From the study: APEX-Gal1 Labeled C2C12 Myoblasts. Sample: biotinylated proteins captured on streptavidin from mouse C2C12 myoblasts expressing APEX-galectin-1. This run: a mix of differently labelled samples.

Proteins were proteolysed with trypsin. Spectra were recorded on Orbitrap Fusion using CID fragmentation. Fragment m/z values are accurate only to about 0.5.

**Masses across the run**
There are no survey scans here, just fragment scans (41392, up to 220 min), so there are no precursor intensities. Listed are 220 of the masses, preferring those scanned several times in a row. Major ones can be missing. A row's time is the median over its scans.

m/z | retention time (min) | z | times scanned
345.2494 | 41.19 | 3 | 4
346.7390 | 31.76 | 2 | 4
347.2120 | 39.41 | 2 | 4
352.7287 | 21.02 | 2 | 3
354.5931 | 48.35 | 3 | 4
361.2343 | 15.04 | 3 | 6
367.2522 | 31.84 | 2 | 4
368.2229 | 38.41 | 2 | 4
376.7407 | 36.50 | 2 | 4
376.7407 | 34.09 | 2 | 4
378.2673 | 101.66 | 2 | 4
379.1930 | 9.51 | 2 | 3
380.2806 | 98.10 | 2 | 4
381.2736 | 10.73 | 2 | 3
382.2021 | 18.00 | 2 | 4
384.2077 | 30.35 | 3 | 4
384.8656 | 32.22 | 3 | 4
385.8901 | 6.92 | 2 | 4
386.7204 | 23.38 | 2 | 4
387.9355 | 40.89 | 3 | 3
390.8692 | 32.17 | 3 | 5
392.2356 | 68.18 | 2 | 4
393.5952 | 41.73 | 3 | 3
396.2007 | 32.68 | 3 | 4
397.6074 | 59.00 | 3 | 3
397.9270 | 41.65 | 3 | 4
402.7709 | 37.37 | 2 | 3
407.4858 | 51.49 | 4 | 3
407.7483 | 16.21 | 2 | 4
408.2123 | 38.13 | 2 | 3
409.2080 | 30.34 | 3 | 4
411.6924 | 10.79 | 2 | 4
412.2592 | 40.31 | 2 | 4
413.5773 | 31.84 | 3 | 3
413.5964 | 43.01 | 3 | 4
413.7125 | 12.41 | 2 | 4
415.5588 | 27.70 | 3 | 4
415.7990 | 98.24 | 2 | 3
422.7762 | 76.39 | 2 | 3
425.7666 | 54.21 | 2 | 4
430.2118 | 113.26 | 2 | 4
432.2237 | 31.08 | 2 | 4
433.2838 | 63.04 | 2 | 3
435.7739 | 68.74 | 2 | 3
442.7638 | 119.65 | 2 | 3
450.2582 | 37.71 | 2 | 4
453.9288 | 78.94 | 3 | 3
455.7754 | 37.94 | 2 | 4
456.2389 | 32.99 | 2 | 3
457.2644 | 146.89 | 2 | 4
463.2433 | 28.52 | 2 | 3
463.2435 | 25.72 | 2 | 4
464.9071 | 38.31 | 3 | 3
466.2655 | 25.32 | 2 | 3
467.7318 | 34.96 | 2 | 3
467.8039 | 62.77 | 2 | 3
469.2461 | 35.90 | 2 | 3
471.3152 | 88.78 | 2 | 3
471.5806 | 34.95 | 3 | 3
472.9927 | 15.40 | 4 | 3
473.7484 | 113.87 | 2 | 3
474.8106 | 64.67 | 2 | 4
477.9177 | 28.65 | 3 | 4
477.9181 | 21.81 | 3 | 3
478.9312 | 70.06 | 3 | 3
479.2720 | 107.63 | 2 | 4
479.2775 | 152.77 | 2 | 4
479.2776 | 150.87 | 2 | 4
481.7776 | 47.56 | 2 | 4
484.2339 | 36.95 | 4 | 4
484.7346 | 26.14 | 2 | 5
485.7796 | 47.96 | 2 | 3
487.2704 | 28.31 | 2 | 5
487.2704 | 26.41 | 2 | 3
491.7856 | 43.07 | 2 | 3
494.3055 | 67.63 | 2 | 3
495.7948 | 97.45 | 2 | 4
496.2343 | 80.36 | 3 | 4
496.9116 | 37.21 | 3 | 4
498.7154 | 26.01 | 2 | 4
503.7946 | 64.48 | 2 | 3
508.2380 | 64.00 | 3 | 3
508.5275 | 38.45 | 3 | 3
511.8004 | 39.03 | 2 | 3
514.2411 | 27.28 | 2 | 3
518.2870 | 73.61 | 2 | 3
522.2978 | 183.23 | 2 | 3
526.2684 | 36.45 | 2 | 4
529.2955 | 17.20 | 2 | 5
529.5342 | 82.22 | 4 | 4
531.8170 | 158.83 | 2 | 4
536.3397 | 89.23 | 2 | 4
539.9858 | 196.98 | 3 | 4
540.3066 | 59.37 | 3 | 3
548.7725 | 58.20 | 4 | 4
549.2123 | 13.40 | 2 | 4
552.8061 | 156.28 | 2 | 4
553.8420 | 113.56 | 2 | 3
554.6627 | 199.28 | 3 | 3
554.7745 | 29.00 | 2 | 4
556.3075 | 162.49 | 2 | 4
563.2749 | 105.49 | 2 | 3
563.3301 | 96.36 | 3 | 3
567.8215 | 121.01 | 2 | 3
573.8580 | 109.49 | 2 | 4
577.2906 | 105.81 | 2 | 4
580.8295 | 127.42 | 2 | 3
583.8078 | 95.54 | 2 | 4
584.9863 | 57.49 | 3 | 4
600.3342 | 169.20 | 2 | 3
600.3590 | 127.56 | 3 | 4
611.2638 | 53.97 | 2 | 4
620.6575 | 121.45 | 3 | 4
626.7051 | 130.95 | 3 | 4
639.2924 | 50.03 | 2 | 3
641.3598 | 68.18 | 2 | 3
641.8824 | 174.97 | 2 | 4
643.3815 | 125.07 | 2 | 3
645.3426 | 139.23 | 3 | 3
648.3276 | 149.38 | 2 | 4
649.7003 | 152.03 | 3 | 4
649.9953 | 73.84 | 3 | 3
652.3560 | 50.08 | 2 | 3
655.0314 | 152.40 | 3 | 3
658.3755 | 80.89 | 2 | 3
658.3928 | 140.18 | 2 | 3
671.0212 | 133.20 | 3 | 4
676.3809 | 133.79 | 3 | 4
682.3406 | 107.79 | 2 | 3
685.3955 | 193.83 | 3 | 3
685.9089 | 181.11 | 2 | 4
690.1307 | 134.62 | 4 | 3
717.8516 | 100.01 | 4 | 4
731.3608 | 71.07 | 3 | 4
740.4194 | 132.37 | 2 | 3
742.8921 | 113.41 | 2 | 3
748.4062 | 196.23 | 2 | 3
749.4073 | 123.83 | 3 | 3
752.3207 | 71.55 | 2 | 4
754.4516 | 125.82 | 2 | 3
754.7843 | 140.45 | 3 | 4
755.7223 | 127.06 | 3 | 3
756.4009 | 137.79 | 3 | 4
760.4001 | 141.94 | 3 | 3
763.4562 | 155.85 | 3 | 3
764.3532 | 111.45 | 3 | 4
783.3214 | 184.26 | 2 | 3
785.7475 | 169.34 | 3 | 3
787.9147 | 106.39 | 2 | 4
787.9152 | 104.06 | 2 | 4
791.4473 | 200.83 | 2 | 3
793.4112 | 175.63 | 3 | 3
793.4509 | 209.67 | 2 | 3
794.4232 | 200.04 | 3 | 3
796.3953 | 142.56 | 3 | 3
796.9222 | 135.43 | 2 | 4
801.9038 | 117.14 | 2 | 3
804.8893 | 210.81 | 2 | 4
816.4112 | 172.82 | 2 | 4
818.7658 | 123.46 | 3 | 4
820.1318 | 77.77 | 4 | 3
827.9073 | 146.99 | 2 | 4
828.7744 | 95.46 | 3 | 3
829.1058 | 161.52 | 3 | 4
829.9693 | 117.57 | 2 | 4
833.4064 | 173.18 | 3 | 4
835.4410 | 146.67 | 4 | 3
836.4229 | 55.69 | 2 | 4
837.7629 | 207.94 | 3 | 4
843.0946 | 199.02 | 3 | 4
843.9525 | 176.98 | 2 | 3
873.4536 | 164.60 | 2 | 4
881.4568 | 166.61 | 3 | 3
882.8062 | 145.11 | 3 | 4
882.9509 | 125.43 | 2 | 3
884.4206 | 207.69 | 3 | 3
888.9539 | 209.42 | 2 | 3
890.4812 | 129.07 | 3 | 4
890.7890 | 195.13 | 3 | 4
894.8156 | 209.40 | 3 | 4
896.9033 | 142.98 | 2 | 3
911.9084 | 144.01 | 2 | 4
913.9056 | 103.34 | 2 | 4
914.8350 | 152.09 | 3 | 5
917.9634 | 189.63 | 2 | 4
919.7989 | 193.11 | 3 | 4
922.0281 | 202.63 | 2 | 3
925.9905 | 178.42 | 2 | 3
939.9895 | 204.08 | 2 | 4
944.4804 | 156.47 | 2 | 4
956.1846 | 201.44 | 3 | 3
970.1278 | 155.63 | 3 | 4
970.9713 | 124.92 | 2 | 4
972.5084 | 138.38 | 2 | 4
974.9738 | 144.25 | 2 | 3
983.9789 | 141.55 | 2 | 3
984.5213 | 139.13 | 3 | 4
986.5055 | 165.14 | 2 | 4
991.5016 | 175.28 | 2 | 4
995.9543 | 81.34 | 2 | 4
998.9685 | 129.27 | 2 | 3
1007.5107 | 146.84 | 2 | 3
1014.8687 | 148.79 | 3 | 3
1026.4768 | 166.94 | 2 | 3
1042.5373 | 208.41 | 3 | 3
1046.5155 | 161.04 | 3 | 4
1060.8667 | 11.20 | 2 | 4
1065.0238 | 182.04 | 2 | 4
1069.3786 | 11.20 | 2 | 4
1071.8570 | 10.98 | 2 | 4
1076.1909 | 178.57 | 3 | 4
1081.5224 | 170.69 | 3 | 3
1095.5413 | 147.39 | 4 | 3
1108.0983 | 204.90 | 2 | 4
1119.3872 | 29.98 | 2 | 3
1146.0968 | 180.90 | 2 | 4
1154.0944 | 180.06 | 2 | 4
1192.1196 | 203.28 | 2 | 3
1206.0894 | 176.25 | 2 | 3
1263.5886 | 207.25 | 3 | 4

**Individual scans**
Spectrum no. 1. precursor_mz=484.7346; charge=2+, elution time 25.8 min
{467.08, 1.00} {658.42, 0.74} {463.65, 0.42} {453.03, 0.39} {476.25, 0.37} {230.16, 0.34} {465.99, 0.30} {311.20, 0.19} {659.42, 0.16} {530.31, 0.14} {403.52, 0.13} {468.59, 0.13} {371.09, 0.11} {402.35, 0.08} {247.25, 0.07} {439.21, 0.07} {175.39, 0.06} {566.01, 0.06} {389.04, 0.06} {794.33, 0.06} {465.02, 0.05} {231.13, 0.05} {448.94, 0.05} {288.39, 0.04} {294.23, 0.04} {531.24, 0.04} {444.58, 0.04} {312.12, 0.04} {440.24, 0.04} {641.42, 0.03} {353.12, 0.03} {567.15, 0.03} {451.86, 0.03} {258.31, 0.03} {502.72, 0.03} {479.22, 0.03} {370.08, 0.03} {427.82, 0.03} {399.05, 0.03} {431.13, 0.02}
Peak annotations:
288.39  y2
402.35  y3
530.31  y4
658.42  y5
403.52  y6++
311.20  b2
439.21  b3
794.33  b6
641.42  y5-NH3
531.24  y4 iso1
659.42  y5 iso1
Putative IDs: {"YM[Oxidation]QQNIR": "99%"}
Source protein: Cadherin-2 (Cdh2, P15116)

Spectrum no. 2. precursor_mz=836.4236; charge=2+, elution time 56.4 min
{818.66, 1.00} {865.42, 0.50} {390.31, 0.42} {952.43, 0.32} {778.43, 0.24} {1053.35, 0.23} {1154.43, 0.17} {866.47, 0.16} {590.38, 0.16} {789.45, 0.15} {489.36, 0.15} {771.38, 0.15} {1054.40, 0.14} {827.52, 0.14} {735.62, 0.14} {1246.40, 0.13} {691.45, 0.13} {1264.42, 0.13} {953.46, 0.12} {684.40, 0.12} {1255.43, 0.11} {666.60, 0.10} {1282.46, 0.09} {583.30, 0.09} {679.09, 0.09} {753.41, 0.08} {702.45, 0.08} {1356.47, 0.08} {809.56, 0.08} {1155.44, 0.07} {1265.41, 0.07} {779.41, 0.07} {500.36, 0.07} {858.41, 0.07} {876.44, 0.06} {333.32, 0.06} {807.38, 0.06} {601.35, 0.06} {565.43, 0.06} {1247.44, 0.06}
Peak annotations:
333.32  y3
390.31  y4
489.36  y5
590.38  y6
691.45  y7
778.43  y8
865.42  y9
952.43  y10
1053.35  y11
1154.43  y12
1255.43  y13
1356.47  y14
679.09  y14++
735.62  y15++
807.38  b8
1282.46  b13
500.36  b5-H2O
601.35  b6-H2O
702.45  b7-H2O
789.45  b8-H2O
876.44  b9-H2O
1264.42  b13-H2O
827.52  parent-H2O++
866.47  y9 iso1
953.46  y10 iso1
1054.40  y11 iso1
1155.44  y12 iso1
1265.41  b13-H2O iso1
Putative IDs: {"TTITTTTSSSTTVGSAR": "99%"}
Source protein: Myeloid-associated differentiation marker (Myadm, O35682)

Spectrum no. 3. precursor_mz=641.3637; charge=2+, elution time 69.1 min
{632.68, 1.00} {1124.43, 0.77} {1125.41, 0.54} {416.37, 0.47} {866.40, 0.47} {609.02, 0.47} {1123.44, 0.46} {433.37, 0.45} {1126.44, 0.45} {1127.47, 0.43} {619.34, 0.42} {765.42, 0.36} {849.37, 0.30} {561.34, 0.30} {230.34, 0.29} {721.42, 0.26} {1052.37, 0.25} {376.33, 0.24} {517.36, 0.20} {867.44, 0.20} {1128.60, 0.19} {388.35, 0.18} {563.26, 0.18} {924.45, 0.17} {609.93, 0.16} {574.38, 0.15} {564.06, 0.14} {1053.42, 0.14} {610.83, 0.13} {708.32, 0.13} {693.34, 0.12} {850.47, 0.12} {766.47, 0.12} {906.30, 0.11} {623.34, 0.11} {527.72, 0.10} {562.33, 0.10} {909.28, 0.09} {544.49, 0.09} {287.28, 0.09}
Peak annotations:
376.33  y1
433.37  y2
561.34  y3
708.32  y4
765.42  y5
866.40  y6
287.28  b1
416.37  b2
517.36  b3
574.38  b4
721.42  b5
849.37  b6
906.30  b7
544.49  y3-NH3
388.35  a2
632.68  parent-H2O++
562.33  y3 iso1
766.47  y5 iso1
850.47  b6 iso1
867.44  y6 iso1
Putative IDs: {"[TMT6plex]-GETGFQGK[TMT6plex]": "99%"}
Source protein: Collagen alpha-1(V) chain (Col5a1, O88207) (or a close relative)

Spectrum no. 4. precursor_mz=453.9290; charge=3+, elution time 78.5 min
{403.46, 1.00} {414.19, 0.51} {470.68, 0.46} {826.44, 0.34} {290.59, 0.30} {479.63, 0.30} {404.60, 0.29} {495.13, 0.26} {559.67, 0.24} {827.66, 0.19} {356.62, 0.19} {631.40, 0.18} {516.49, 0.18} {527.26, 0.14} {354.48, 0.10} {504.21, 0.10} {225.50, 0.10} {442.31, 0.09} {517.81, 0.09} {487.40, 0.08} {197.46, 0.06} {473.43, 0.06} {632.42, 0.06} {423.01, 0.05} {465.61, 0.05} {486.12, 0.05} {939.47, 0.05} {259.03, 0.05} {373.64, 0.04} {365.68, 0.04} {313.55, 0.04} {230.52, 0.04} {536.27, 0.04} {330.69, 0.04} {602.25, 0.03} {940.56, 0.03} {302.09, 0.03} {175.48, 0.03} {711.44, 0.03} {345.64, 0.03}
Peak annotations:
175.48  y1
290.59  y2
403.46  y3
516.49  y4
259.03  y4++
631.40  y5
495.13  y6++
559.67  y7++
373.64  y7+++
365.68  b4++
423.01  b5++
479.63  b6++
536.27  b7++
486.12  y6-H2O++
356.62  b4-H2O++
414.19  b5-H2O++
470.68  b6-H2O++
527.26  b7-H2O++
404.60  y3 iso1
632.42  y5 iso1
Putative IDs: {"ELEK[TMT6plex]DLIDR": "99%"}
Source protein: Pyruvate carboxylase, mitochondrial (Pc, Q05920)

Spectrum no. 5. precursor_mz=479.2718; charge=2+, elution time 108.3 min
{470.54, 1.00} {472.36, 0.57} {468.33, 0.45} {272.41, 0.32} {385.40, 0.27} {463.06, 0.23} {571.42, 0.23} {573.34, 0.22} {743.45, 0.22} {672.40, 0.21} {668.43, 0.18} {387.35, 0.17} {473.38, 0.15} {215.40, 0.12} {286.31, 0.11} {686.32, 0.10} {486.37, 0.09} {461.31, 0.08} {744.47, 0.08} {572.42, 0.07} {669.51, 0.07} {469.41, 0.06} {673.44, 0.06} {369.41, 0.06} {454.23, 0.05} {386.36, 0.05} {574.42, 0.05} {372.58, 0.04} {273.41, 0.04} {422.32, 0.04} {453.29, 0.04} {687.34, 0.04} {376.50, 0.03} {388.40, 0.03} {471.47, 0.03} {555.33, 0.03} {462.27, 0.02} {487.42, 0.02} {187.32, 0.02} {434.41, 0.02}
Peak annotations:
387.35  y3
486.37  y4
573.34  y5
743.45  y7
215.40  b2
385.40  b4
472.36  b5
571.42  b6
369.41  y3-H2O
555.33  y5-H2O
454.23  b5-H2O
187.32  a2
272.41  y2 or b3
668.43  b7-H2O or y6-H2O
686.32  y6 or b7
470.54  parent-H2O++
386.36  b4 iso1
388.40  y3 iso1
473.38  b5 iso1
487.42  y4 iso1
572.42  b6 iso1
574.42  y5 iso1
744.47  y7 iso1
Putative IDs: {"TIGISVDPR": "99%"}
Source protein: Large ribosomal subunit protein eL13 (Rpl13, P47963)

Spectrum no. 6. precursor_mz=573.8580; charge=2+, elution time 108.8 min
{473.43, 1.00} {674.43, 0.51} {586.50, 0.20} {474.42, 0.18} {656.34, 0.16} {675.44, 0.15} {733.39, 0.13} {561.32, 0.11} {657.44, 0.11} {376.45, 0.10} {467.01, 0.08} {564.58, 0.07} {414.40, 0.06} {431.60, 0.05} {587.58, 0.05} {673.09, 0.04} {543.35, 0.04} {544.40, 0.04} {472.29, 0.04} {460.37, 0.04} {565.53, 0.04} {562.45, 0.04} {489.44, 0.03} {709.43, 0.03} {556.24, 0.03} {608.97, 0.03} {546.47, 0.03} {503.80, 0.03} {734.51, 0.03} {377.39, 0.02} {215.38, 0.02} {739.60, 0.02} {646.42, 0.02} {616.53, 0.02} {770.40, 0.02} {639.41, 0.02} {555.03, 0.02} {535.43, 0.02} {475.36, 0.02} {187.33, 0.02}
Peak annotations:
376.45  y1
473.43  y2
586.50  y3
733.39  y4
431.60  y5++
467.01  y6++
215.38  b2
414.40  b4
561.32  b5
674.43  b6
543.35  b5-H2O
656.34  b6-H2O
377.39  y1 iso1
474.42  y2 iso1
562.45  b5 iso1
587.58  y3 iso1
675.44  b6 iso1
734.51  y4 iso1
Putative IDs: {"TLAQFLPK[TMT6plex]": "99%"}
Source protein: Adhesion G protein-coupled receptor E5 (Adgre5, Q9Z0M6)

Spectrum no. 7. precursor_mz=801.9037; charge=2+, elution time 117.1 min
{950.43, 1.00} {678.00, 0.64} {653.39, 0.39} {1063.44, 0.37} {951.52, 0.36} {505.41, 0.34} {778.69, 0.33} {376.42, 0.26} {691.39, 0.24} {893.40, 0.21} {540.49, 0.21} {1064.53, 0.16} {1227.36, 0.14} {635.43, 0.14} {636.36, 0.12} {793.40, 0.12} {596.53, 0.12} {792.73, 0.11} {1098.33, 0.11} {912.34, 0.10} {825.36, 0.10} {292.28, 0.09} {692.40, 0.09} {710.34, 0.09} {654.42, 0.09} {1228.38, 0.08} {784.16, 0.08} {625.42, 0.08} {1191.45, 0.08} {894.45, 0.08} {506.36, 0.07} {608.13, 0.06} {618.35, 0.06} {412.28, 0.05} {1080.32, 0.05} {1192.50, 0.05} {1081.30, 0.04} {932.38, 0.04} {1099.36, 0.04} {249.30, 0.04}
Peak annotations:
376.42  y1
505.41  y2
691.39  y3
778.69  y4
893.40  y5
950.43  y6
1063.44  y7
1191.45  y8
596.53  y8++
678.00  y9++
249.30  b2
412.28  b3
540.49  b4
653.39  b5
710.34  b6
825.36  b7
912.34  b8
1098.33  b9
1227.36  b10
932.38  y6-H2O
635.43  b5-H2O
1080.32  b9-H2O
792.73  parent-H2O++
506.36  y2 iso1
654.42  b5 iso1
951.52  y6 iso1
1064.53  y7 iso1
1099.36  b9 iso1
1192.50  y8 iso1
1228.38  b10 iso1
Putative IDs: {"TFYQIGDSWEK[TMT6plex]": "99%"}
Source protein: Fibronectin (Fn1, P11276)

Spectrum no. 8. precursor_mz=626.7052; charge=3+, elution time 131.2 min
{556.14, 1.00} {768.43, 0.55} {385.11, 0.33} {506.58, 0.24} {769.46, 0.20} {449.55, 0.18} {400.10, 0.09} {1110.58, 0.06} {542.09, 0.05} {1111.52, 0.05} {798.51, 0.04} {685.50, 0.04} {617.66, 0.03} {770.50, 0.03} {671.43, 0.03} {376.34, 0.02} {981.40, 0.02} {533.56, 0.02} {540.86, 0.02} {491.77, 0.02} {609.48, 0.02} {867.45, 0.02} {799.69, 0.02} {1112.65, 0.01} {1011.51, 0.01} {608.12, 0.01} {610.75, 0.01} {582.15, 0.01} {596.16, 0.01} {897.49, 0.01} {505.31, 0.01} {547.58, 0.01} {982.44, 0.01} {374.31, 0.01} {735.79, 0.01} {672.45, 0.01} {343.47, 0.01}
Peak annotations:
671.43  y6
768.43  y7
385.11  y7++
981.40  y9
685.50  b4
798.51  b5
400.10  b5++
449.55  b6++
506.58  b7++
1110.58  b8
556.14  b8++
672.45  y6 iso1
769.46  y7 iso1
799.69  b5 iso1
982.44  y9 iso1
1111.52  b8 iso1
Putative IDs: {"[TMT6plex]-DIQVIVNVPPTVQAR": "99%"}
Source protein: Neural cell adhesion molecule 1 (Ncam1, P13595)

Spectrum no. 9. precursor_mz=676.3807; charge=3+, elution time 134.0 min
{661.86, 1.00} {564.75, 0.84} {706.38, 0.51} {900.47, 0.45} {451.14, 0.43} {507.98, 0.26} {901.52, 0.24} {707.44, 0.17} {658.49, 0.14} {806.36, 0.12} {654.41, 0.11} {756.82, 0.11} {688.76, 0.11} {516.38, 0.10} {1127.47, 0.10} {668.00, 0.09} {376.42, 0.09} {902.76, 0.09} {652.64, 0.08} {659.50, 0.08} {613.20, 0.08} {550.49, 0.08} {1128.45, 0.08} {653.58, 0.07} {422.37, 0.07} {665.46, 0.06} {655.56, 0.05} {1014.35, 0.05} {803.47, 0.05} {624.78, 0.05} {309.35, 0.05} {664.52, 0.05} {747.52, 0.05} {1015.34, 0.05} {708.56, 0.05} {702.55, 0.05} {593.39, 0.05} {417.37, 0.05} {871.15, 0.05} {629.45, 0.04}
Peak annotations:
417.37  y3
516.38  y4
629.45  y5
661.86  y12++
593.39  b5
706.38  b6
1014.35  b9
507.98  b9++
756.82  b14++
806.36  b15++
747.52  b14-H2O++
451.14  b8++ or y8++
564.75  y10++ or b10++
652.64  y12-H2O++ or y12-NH3++
900.47  y8 or b8
1127.47  y10 or b10
707.44  b6 iso1
Putative IDs: {"NHLVEIPPNLPSSLVELR": "99%"}
Source protein: Biglycan (Bgn, P28653)

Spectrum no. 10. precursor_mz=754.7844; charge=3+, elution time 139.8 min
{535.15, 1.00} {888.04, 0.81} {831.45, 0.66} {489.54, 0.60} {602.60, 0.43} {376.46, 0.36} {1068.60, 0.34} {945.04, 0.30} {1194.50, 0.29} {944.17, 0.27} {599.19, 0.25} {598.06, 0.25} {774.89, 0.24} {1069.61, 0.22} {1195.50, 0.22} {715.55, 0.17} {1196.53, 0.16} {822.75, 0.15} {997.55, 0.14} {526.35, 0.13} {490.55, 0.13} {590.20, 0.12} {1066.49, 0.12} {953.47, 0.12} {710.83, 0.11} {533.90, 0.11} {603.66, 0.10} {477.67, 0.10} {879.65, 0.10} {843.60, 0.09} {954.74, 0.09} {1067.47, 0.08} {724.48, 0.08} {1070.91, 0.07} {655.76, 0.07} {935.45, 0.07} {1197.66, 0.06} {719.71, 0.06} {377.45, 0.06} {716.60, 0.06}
Peak annotations:
376.46  y1
489.54  y2
602.60  y3
715.55  y4
843.60  y5
1068.60  y7
535.15  y7++
599.19  y8++
655.76  y9++
719.71  y10++
997.55  y15++
724.48  b6
953.47  b8
477.67  b8++
1066.49  b9
533.90  b9++
1194.50  b10
598.06  b10++
774.89  b13++
831.45  b14++
944.17  b16++
377.45  y1 iso1
490.55  y2 iso1
603.66  y3 iso1
716.60  y4 iso1
1067.47  b9 iso1
1069.61  y7 iso1
1195.50  b10 iso1
Putative IDs: {"LRPEDITQIQPQQLLLK[TMT6plex]": "99%"}
Source protein: Integrin beta-1 (Itgb1, P09055)

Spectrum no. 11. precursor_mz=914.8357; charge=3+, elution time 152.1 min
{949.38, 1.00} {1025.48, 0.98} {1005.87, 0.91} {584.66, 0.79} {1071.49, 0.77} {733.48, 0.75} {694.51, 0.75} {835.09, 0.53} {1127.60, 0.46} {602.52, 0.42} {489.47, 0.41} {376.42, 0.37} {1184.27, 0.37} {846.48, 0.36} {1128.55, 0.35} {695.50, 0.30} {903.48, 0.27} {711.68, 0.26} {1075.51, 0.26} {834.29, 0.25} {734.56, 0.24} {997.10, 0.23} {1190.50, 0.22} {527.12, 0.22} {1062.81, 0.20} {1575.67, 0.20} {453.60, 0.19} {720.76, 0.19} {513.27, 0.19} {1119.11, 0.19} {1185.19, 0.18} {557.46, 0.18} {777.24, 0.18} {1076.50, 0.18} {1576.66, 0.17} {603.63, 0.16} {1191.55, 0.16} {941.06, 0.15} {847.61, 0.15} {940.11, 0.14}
Peak annotations:
376.42  y1
489.47  y2
602.52  y3
733.48  y4
846.48  y5
1075.51  y7
1190.50  y8
1575.67  y12
1025.48  y16++
557.46  b3
694.51  b4
453.60  b6++
527.12  b7++
584.66  b8++
720.76  b11++
777.24  b12++
834.29  b13++
949.38  b15++
1005.87  b16++
1071.49  b17++
1127.60  b18++
1184.27  b19++
940.11  b15-H2O++
603.63  y3 iso1
695.50  b4 iso1
734.56  y4 iso1
847.61  y5 iso1
1076.50  y7 iso1
1191.55  y8 iso1
1576.66  y12 iso1
Putative IDs: {"[TMT6plex]-IITHPNFN[Deamidated]GNTLDNDIMLIK[TMT6plex]": "65%", "[TMT6plex]-IITHPN[Deamidated]FNGNTLDNDIMLIK[TMT6plex]": "20%", "[TMT6plex]-IITHPNFNGN[Deamidated]TLDNDIMLIK[TMT6plex]": "5%"}
The peaks do not settle the modification site.
Source protein: Trypsin (P00761, Sus scrofa), a common contaminant

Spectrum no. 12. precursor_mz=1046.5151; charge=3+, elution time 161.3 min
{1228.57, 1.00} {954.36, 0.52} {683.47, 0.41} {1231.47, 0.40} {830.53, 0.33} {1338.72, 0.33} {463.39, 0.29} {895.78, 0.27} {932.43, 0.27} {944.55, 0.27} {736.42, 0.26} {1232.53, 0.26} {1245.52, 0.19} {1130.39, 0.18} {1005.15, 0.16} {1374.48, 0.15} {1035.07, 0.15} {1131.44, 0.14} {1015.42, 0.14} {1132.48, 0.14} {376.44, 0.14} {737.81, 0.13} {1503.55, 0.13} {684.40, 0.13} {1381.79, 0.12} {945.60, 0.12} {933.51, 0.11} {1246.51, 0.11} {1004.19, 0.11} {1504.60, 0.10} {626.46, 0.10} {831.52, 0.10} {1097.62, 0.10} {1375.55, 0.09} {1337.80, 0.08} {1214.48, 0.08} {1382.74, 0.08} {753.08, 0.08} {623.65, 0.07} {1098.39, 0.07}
Peak annotations:
376.44  y1
463.39  y2
626.46  y3
683.47  y4
830.53  y5
944.55  y6
1015.42  y7
1130.39  y8
1231.47  y9
737.81  y12++
736.42  b4
932.43  b6
1245.52  b9
623.65  b9++
1374.48  b10
1503.55  b11
954.36  b15++
1097.62  b18++
1381.79  b23++
1214.48  y9-NH3
1228.57  b20++ or b9-NH3
684.40  y4 iso1
831.52  y5 iso1
933.51  b6 iso1
945.60  y6 iso1
1131.44  y8 iso1
1232.53  y9 iso1
1246.51  b9 iso1
1375.55  b10 iso1
1504.60  b11 iso1
Putative IDs: {"[TMT6plex]-AC[Carbamidomethyl]QFPVSLLEEC[Carbamidomethyl]SGVTDANFGYSK[TMT6plex]": "99%"}
Source protein: Sodium/potassium-transporting ATPase subunit beta-3 (Atp1b3, P97370)

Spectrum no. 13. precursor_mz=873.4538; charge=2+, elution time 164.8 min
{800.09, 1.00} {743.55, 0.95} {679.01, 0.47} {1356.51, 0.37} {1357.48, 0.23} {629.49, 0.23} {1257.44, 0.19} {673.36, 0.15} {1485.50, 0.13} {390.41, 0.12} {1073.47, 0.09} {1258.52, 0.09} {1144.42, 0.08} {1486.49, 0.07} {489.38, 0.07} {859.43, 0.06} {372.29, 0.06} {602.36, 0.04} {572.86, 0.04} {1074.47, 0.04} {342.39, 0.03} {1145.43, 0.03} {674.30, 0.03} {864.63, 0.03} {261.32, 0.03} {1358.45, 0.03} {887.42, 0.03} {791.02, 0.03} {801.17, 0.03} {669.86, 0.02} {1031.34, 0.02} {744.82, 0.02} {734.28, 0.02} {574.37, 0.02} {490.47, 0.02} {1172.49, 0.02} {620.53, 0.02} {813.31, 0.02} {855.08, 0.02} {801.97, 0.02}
Peak annotations:
261.32  y2
390.41  y3
489.38  y4
602.36  y5
887.42  y8
1073.47  y10
574.37  b4
673.36  b5
859.43  b7
1031.34  b9
1144.42  b10
1257.44  b11
1356.51  b12
1485.50  b13
372.29  y3-H2O
864.63  parent-H2O++
490.47  y4 iso1
674.30  b5 iso1
1074.47  y10 iso1
1145.43  b10 iso1
1258.52  b11 iso1
1357.48  b12 iso1
1486.49  b13 iso1
Putative IDs: {"[TMT6plex]-AGDTVGEGDLLVELE": "99%"}
Source protein: Propionyl-CoA carboxylase alpha chain, mitochondrial (Pcca, Q91ZA3)

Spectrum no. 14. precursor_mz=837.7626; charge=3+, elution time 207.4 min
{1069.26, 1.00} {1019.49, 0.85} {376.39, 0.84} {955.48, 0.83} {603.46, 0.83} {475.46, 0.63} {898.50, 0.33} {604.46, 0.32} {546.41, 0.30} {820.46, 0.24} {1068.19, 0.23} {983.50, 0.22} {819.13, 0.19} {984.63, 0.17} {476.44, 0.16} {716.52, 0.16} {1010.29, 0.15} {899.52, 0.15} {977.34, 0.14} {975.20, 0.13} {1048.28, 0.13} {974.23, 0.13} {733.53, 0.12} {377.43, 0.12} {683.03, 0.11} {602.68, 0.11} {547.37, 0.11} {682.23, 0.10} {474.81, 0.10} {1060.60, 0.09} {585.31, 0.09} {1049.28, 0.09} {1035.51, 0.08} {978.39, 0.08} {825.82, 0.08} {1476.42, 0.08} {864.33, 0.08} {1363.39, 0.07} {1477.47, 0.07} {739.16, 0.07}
Peak annotations:
376.39  y1
475.46  y2
546.41  y3
603.46  y4
716.52  y5
1035.51  y8
733.53  b6
864.33  b7
977.34  b8
1363.39  b12
682.23  b12++
739.16  b13++
898.50  b16++
983.50  b18++
1010.29  b19-H2O++ or y17-H2O++
377.43  y1 iso1
476.44  y2 iso1
547.37  y3 iso1
604.46  y4 iso1
978.39  b8 iso1
Putative IDs: {"NM[Oxidation]NVEEMLASEVLGDFLGAVK[TMT6plex]": "95%", "NMNVEEM[Oxidation]LASEVLGDFLGAVK[TMT6plex]": "5%"}
The peaks do not settle the modification site.
Source protein: Epsilon-sarcoglycan (Sgce, O70258)

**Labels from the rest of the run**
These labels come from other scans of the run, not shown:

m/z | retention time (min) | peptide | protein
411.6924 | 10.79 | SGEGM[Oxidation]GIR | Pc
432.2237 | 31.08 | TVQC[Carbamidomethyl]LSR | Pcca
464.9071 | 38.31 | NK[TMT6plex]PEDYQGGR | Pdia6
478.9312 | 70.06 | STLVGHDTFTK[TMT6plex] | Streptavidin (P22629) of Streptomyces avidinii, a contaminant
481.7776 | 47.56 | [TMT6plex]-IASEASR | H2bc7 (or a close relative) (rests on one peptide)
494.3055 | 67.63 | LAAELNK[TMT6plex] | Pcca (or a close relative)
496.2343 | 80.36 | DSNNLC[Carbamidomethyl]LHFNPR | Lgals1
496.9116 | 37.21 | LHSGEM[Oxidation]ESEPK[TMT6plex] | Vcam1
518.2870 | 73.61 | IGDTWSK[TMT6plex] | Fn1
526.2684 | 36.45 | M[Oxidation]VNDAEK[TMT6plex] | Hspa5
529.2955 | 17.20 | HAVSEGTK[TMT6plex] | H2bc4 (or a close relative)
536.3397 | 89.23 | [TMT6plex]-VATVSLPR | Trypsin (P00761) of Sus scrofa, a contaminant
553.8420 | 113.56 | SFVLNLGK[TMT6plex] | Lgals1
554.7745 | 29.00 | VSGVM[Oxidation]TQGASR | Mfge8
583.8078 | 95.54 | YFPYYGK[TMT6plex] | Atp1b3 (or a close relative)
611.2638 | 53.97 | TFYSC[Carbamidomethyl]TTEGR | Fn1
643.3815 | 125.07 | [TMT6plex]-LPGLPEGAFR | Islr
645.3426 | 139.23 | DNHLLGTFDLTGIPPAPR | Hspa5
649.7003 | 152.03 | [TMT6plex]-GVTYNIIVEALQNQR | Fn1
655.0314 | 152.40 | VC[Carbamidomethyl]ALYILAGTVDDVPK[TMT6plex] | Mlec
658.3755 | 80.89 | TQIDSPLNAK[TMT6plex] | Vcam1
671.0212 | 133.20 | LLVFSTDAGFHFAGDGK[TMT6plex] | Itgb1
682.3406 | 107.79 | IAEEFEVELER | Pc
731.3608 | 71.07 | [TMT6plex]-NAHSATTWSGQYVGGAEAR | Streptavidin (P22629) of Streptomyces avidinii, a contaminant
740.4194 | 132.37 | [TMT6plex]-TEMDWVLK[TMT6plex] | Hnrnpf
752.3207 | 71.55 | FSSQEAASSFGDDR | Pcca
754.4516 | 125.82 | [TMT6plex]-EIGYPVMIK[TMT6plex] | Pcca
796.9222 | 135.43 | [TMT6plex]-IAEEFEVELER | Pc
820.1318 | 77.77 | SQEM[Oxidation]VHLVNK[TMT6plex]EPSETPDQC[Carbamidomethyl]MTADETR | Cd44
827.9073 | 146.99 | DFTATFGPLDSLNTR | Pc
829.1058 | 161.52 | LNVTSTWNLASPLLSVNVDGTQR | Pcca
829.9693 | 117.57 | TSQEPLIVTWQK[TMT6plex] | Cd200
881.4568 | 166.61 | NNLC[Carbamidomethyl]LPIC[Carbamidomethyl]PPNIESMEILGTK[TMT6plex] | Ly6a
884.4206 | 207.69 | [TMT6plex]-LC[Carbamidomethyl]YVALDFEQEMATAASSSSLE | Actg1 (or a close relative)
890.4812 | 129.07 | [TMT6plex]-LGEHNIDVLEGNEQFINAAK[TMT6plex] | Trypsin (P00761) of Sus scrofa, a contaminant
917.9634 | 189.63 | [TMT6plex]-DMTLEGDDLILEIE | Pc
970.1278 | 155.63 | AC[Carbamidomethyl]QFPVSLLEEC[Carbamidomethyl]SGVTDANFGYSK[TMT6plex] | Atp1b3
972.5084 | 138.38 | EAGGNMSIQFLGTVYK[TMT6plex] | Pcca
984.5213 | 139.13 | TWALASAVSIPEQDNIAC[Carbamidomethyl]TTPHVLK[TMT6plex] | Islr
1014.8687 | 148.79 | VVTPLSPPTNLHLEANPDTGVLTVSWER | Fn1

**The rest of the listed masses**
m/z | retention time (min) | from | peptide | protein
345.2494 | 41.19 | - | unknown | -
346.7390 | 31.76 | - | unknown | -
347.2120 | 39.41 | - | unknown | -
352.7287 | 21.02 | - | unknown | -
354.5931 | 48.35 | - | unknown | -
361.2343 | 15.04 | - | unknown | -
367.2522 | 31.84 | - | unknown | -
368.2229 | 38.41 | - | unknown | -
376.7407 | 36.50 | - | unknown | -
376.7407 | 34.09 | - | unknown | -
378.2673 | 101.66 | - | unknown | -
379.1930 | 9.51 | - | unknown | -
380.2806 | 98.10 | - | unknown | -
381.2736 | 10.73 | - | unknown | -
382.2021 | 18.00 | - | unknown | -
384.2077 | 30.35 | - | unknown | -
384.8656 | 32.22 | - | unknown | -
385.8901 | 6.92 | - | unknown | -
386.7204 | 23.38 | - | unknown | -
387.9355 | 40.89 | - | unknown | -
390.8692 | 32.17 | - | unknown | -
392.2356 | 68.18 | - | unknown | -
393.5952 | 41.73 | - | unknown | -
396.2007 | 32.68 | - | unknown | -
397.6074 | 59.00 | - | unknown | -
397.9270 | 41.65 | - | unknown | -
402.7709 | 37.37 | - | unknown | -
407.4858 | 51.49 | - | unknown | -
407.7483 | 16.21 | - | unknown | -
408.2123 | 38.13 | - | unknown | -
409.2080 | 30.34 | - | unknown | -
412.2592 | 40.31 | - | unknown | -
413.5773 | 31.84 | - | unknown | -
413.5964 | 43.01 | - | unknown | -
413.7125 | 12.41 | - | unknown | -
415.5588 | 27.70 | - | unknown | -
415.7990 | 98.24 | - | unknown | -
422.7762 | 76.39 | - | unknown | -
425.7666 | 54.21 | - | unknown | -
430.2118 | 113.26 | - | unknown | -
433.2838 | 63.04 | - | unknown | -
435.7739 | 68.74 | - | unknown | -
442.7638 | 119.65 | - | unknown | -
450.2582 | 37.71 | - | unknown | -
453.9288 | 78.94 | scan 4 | ELEK[TMT6plex]DLIDR | Pc
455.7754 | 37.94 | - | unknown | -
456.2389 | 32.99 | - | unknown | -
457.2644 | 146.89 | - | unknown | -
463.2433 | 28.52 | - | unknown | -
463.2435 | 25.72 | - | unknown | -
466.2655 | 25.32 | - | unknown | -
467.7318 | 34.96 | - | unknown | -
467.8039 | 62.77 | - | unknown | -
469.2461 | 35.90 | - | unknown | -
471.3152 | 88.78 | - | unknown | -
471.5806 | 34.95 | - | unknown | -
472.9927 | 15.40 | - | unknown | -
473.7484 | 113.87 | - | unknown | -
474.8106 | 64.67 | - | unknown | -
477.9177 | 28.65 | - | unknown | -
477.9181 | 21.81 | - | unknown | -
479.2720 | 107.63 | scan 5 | TIGISVDPR | Rpl13
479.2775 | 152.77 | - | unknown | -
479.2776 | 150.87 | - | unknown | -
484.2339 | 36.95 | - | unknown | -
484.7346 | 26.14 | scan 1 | YM[Oxidation]QQNIR | Cdh2
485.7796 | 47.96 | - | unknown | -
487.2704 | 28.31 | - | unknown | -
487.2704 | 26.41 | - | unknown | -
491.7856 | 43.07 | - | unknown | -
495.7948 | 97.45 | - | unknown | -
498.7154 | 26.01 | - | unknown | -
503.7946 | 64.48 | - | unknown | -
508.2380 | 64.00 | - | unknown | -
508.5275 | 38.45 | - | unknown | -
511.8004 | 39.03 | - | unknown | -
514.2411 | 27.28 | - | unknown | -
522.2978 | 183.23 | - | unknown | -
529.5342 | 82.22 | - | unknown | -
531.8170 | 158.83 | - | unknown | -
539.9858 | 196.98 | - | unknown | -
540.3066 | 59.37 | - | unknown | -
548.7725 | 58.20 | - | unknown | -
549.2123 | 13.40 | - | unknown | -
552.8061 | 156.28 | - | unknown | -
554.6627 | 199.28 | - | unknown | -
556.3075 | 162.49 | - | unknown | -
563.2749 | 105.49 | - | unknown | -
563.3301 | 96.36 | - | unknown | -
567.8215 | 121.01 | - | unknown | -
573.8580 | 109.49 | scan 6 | TLAQFLPK[TMT6plex] | Adgre5
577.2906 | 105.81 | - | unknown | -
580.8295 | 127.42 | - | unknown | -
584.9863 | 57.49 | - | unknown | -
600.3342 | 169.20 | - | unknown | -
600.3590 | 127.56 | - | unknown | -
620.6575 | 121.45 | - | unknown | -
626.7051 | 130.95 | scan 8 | [TMT6plex]-DIQVIVNVPPTVQAR | Ncam1
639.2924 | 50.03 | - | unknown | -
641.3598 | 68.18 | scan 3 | [TMT6plex]-GETGFQGK[TMT6plex] | Col5a1 (or a close relative)
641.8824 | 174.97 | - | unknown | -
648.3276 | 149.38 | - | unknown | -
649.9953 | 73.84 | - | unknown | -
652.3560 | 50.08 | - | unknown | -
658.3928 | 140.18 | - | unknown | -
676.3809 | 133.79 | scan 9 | NHLVEIPPNLPSSLVELR | Bgn
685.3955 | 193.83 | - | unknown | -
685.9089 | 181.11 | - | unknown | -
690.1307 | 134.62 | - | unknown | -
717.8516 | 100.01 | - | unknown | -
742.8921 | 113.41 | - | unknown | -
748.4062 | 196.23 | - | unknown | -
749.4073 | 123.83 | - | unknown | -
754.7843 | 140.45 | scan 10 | LRPEDITQIQPQQLLLK[TMT6plex] | Itgb1
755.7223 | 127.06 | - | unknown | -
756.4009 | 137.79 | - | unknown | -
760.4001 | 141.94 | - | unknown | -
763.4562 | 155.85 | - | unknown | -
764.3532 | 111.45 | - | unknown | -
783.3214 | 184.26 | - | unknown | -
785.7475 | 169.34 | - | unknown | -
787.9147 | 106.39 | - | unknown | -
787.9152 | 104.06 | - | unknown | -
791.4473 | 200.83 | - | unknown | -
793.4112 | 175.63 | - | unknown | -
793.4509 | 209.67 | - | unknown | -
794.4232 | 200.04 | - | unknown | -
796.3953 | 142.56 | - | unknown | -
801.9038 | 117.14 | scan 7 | TFYQIGDSWEK[TMT6plex] | Fn1
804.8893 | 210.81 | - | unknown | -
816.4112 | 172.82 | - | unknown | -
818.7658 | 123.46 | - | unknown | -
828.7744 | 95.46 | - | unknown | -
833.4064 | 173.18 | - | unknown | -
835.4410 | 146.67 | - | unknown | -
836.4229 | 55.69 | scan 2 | TTITTTTSSSTTVGSAR | Myadm
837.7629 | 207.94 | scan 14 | NM[Oxidation]NVEEMLASEVLGDFLGAVK[TMT6plex] (site uncertain) | Sgce
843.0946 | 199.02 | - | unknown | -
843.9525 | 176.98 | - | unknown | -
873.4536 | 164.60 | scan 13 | [TMT6plex]-AGDTVGEGDLLVELE | Pcca
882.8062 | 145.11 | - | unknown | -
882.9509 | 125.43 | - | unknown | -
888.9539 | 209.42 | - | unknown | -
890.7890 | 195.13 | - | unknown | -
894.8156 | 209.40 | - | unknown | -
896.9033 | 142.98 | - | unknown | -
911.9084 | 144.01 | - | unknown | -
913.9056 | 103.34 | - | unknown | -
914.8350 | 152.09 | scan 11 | [TMT6plex]-IITHPNFN[Deamidated]GNTLDNDIMLIK[TMT6plex] (site uncertain) | Trypsin (P00761) of Sus scrofa, a contaminant
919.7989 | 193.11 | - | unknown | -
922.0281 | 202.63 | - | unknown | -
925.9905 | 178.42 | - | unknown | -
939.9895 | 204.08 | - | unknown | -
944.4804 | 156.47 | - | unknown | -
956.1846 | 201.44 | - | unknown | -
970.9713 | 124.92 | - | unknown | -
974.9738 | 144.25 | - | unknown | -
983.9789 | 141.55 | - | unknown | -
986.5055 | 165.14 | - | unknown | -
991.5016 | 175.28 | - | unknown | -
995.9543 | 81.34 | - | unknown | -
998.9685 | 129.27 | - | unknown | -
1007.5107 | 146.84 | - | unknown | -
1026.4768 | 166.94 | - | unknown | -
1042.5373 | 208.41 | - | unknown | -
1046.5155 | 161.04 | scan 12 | [TMT6plex]-AC[Carbamidomethyl]QFPVSLLEEC[Carbamidomethyl]SGVTDANFGYSK[TMT6plex] | Atp1b3
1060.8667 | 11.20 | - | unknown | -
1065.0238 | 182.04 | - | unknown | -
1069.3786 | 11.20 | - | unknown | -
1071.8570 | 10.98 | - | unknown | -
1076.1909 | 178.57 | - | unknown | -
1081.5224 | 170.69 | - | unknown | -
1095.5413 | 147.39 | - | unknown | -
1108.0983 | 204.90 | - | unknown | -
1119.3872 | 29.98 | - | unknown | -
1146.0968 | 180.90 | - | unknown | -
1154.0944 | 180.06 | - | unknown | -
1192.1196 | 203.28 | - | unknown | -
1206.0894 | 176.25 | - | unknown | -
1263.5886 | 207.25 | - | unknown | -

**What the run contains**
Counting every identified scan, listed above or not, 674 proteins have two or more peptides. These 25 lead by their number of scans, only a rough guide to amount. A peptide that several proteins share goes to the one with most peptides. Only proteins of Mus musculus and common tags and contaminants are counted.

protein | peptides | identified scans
Fibronectin (Fn1, P11276) | 107 | 272
Pyruvate carboxylase, mitochondrial (Pc, Q05920) | 60 | 228
Propionyl-CoA carboxylase alpha chain, mitochondrial (Pcca, Q91ZA3) | 50 | 214
Basement membrane-specific heparan sulfate proteoglycan core protein (Hspg2, Q05793) | 92 | 137
Trypsin (P00761, Sus scrofa), a common contaminant | 14 | 111
Methylcrotonoyl-CoA carboxylase subunit alpha, mitochondrial (Mccc1, Q99MR8) | 37 | 99
Plectin (Plec, Q9QXS1) | 90 | 98
Integrin beta-1 (Itgb1, P09055) | 34 | 93
Neural cell adhesion molecule 1 (Ncam1, P13595) | 39 | 88
Collagen alpha-1(XII) chain (Col12a1, Q60847) | 63 | 83
Prolow-density lipoprotein receptor-related protein 1 (Lrp1, Q91ZX7) | 59 | 83
Nidogen-2 (Nid2, O88322) | 43 | 81
Aminopeptidase N (Anpep, P97449) | 36 | 80
Acetyl-CoA carboxylase 1 (Acaca, Q5SWU9) | 54 | 78
Integrin alpha-5 (Itga5, P11688) | 31 | 75
Vascular cell adhesion protein 1 (Vcam1, P29533) | 36 | 72
CD44 antigen (Cd44, P15379) | 10 | 72
Actin, cytoplasmic 2 (Actg1, P63260) | 21 | 69
Histone H4 (H4c1, P62806) | 9 | 68
Keratin, type II cytoskeletal 1 (KRT1, P04264, Homo sapiens), a common contaminant | 38 | 66
Fibulin-2 (Fbln2, P37889) | 31 | 66
Integrin alpha-V (Itgav, P43406) | 35 | 65
Endoplasmin (Hsp90b1, P08113) | 37 | 61
Voltage-dependent calcium channel subunit alpha-2/delta-1 (Cacna2d1, O08532) | 34 | 60
Ephrin type-A receptor 2 (Epha2, Q03145) | 35 | 59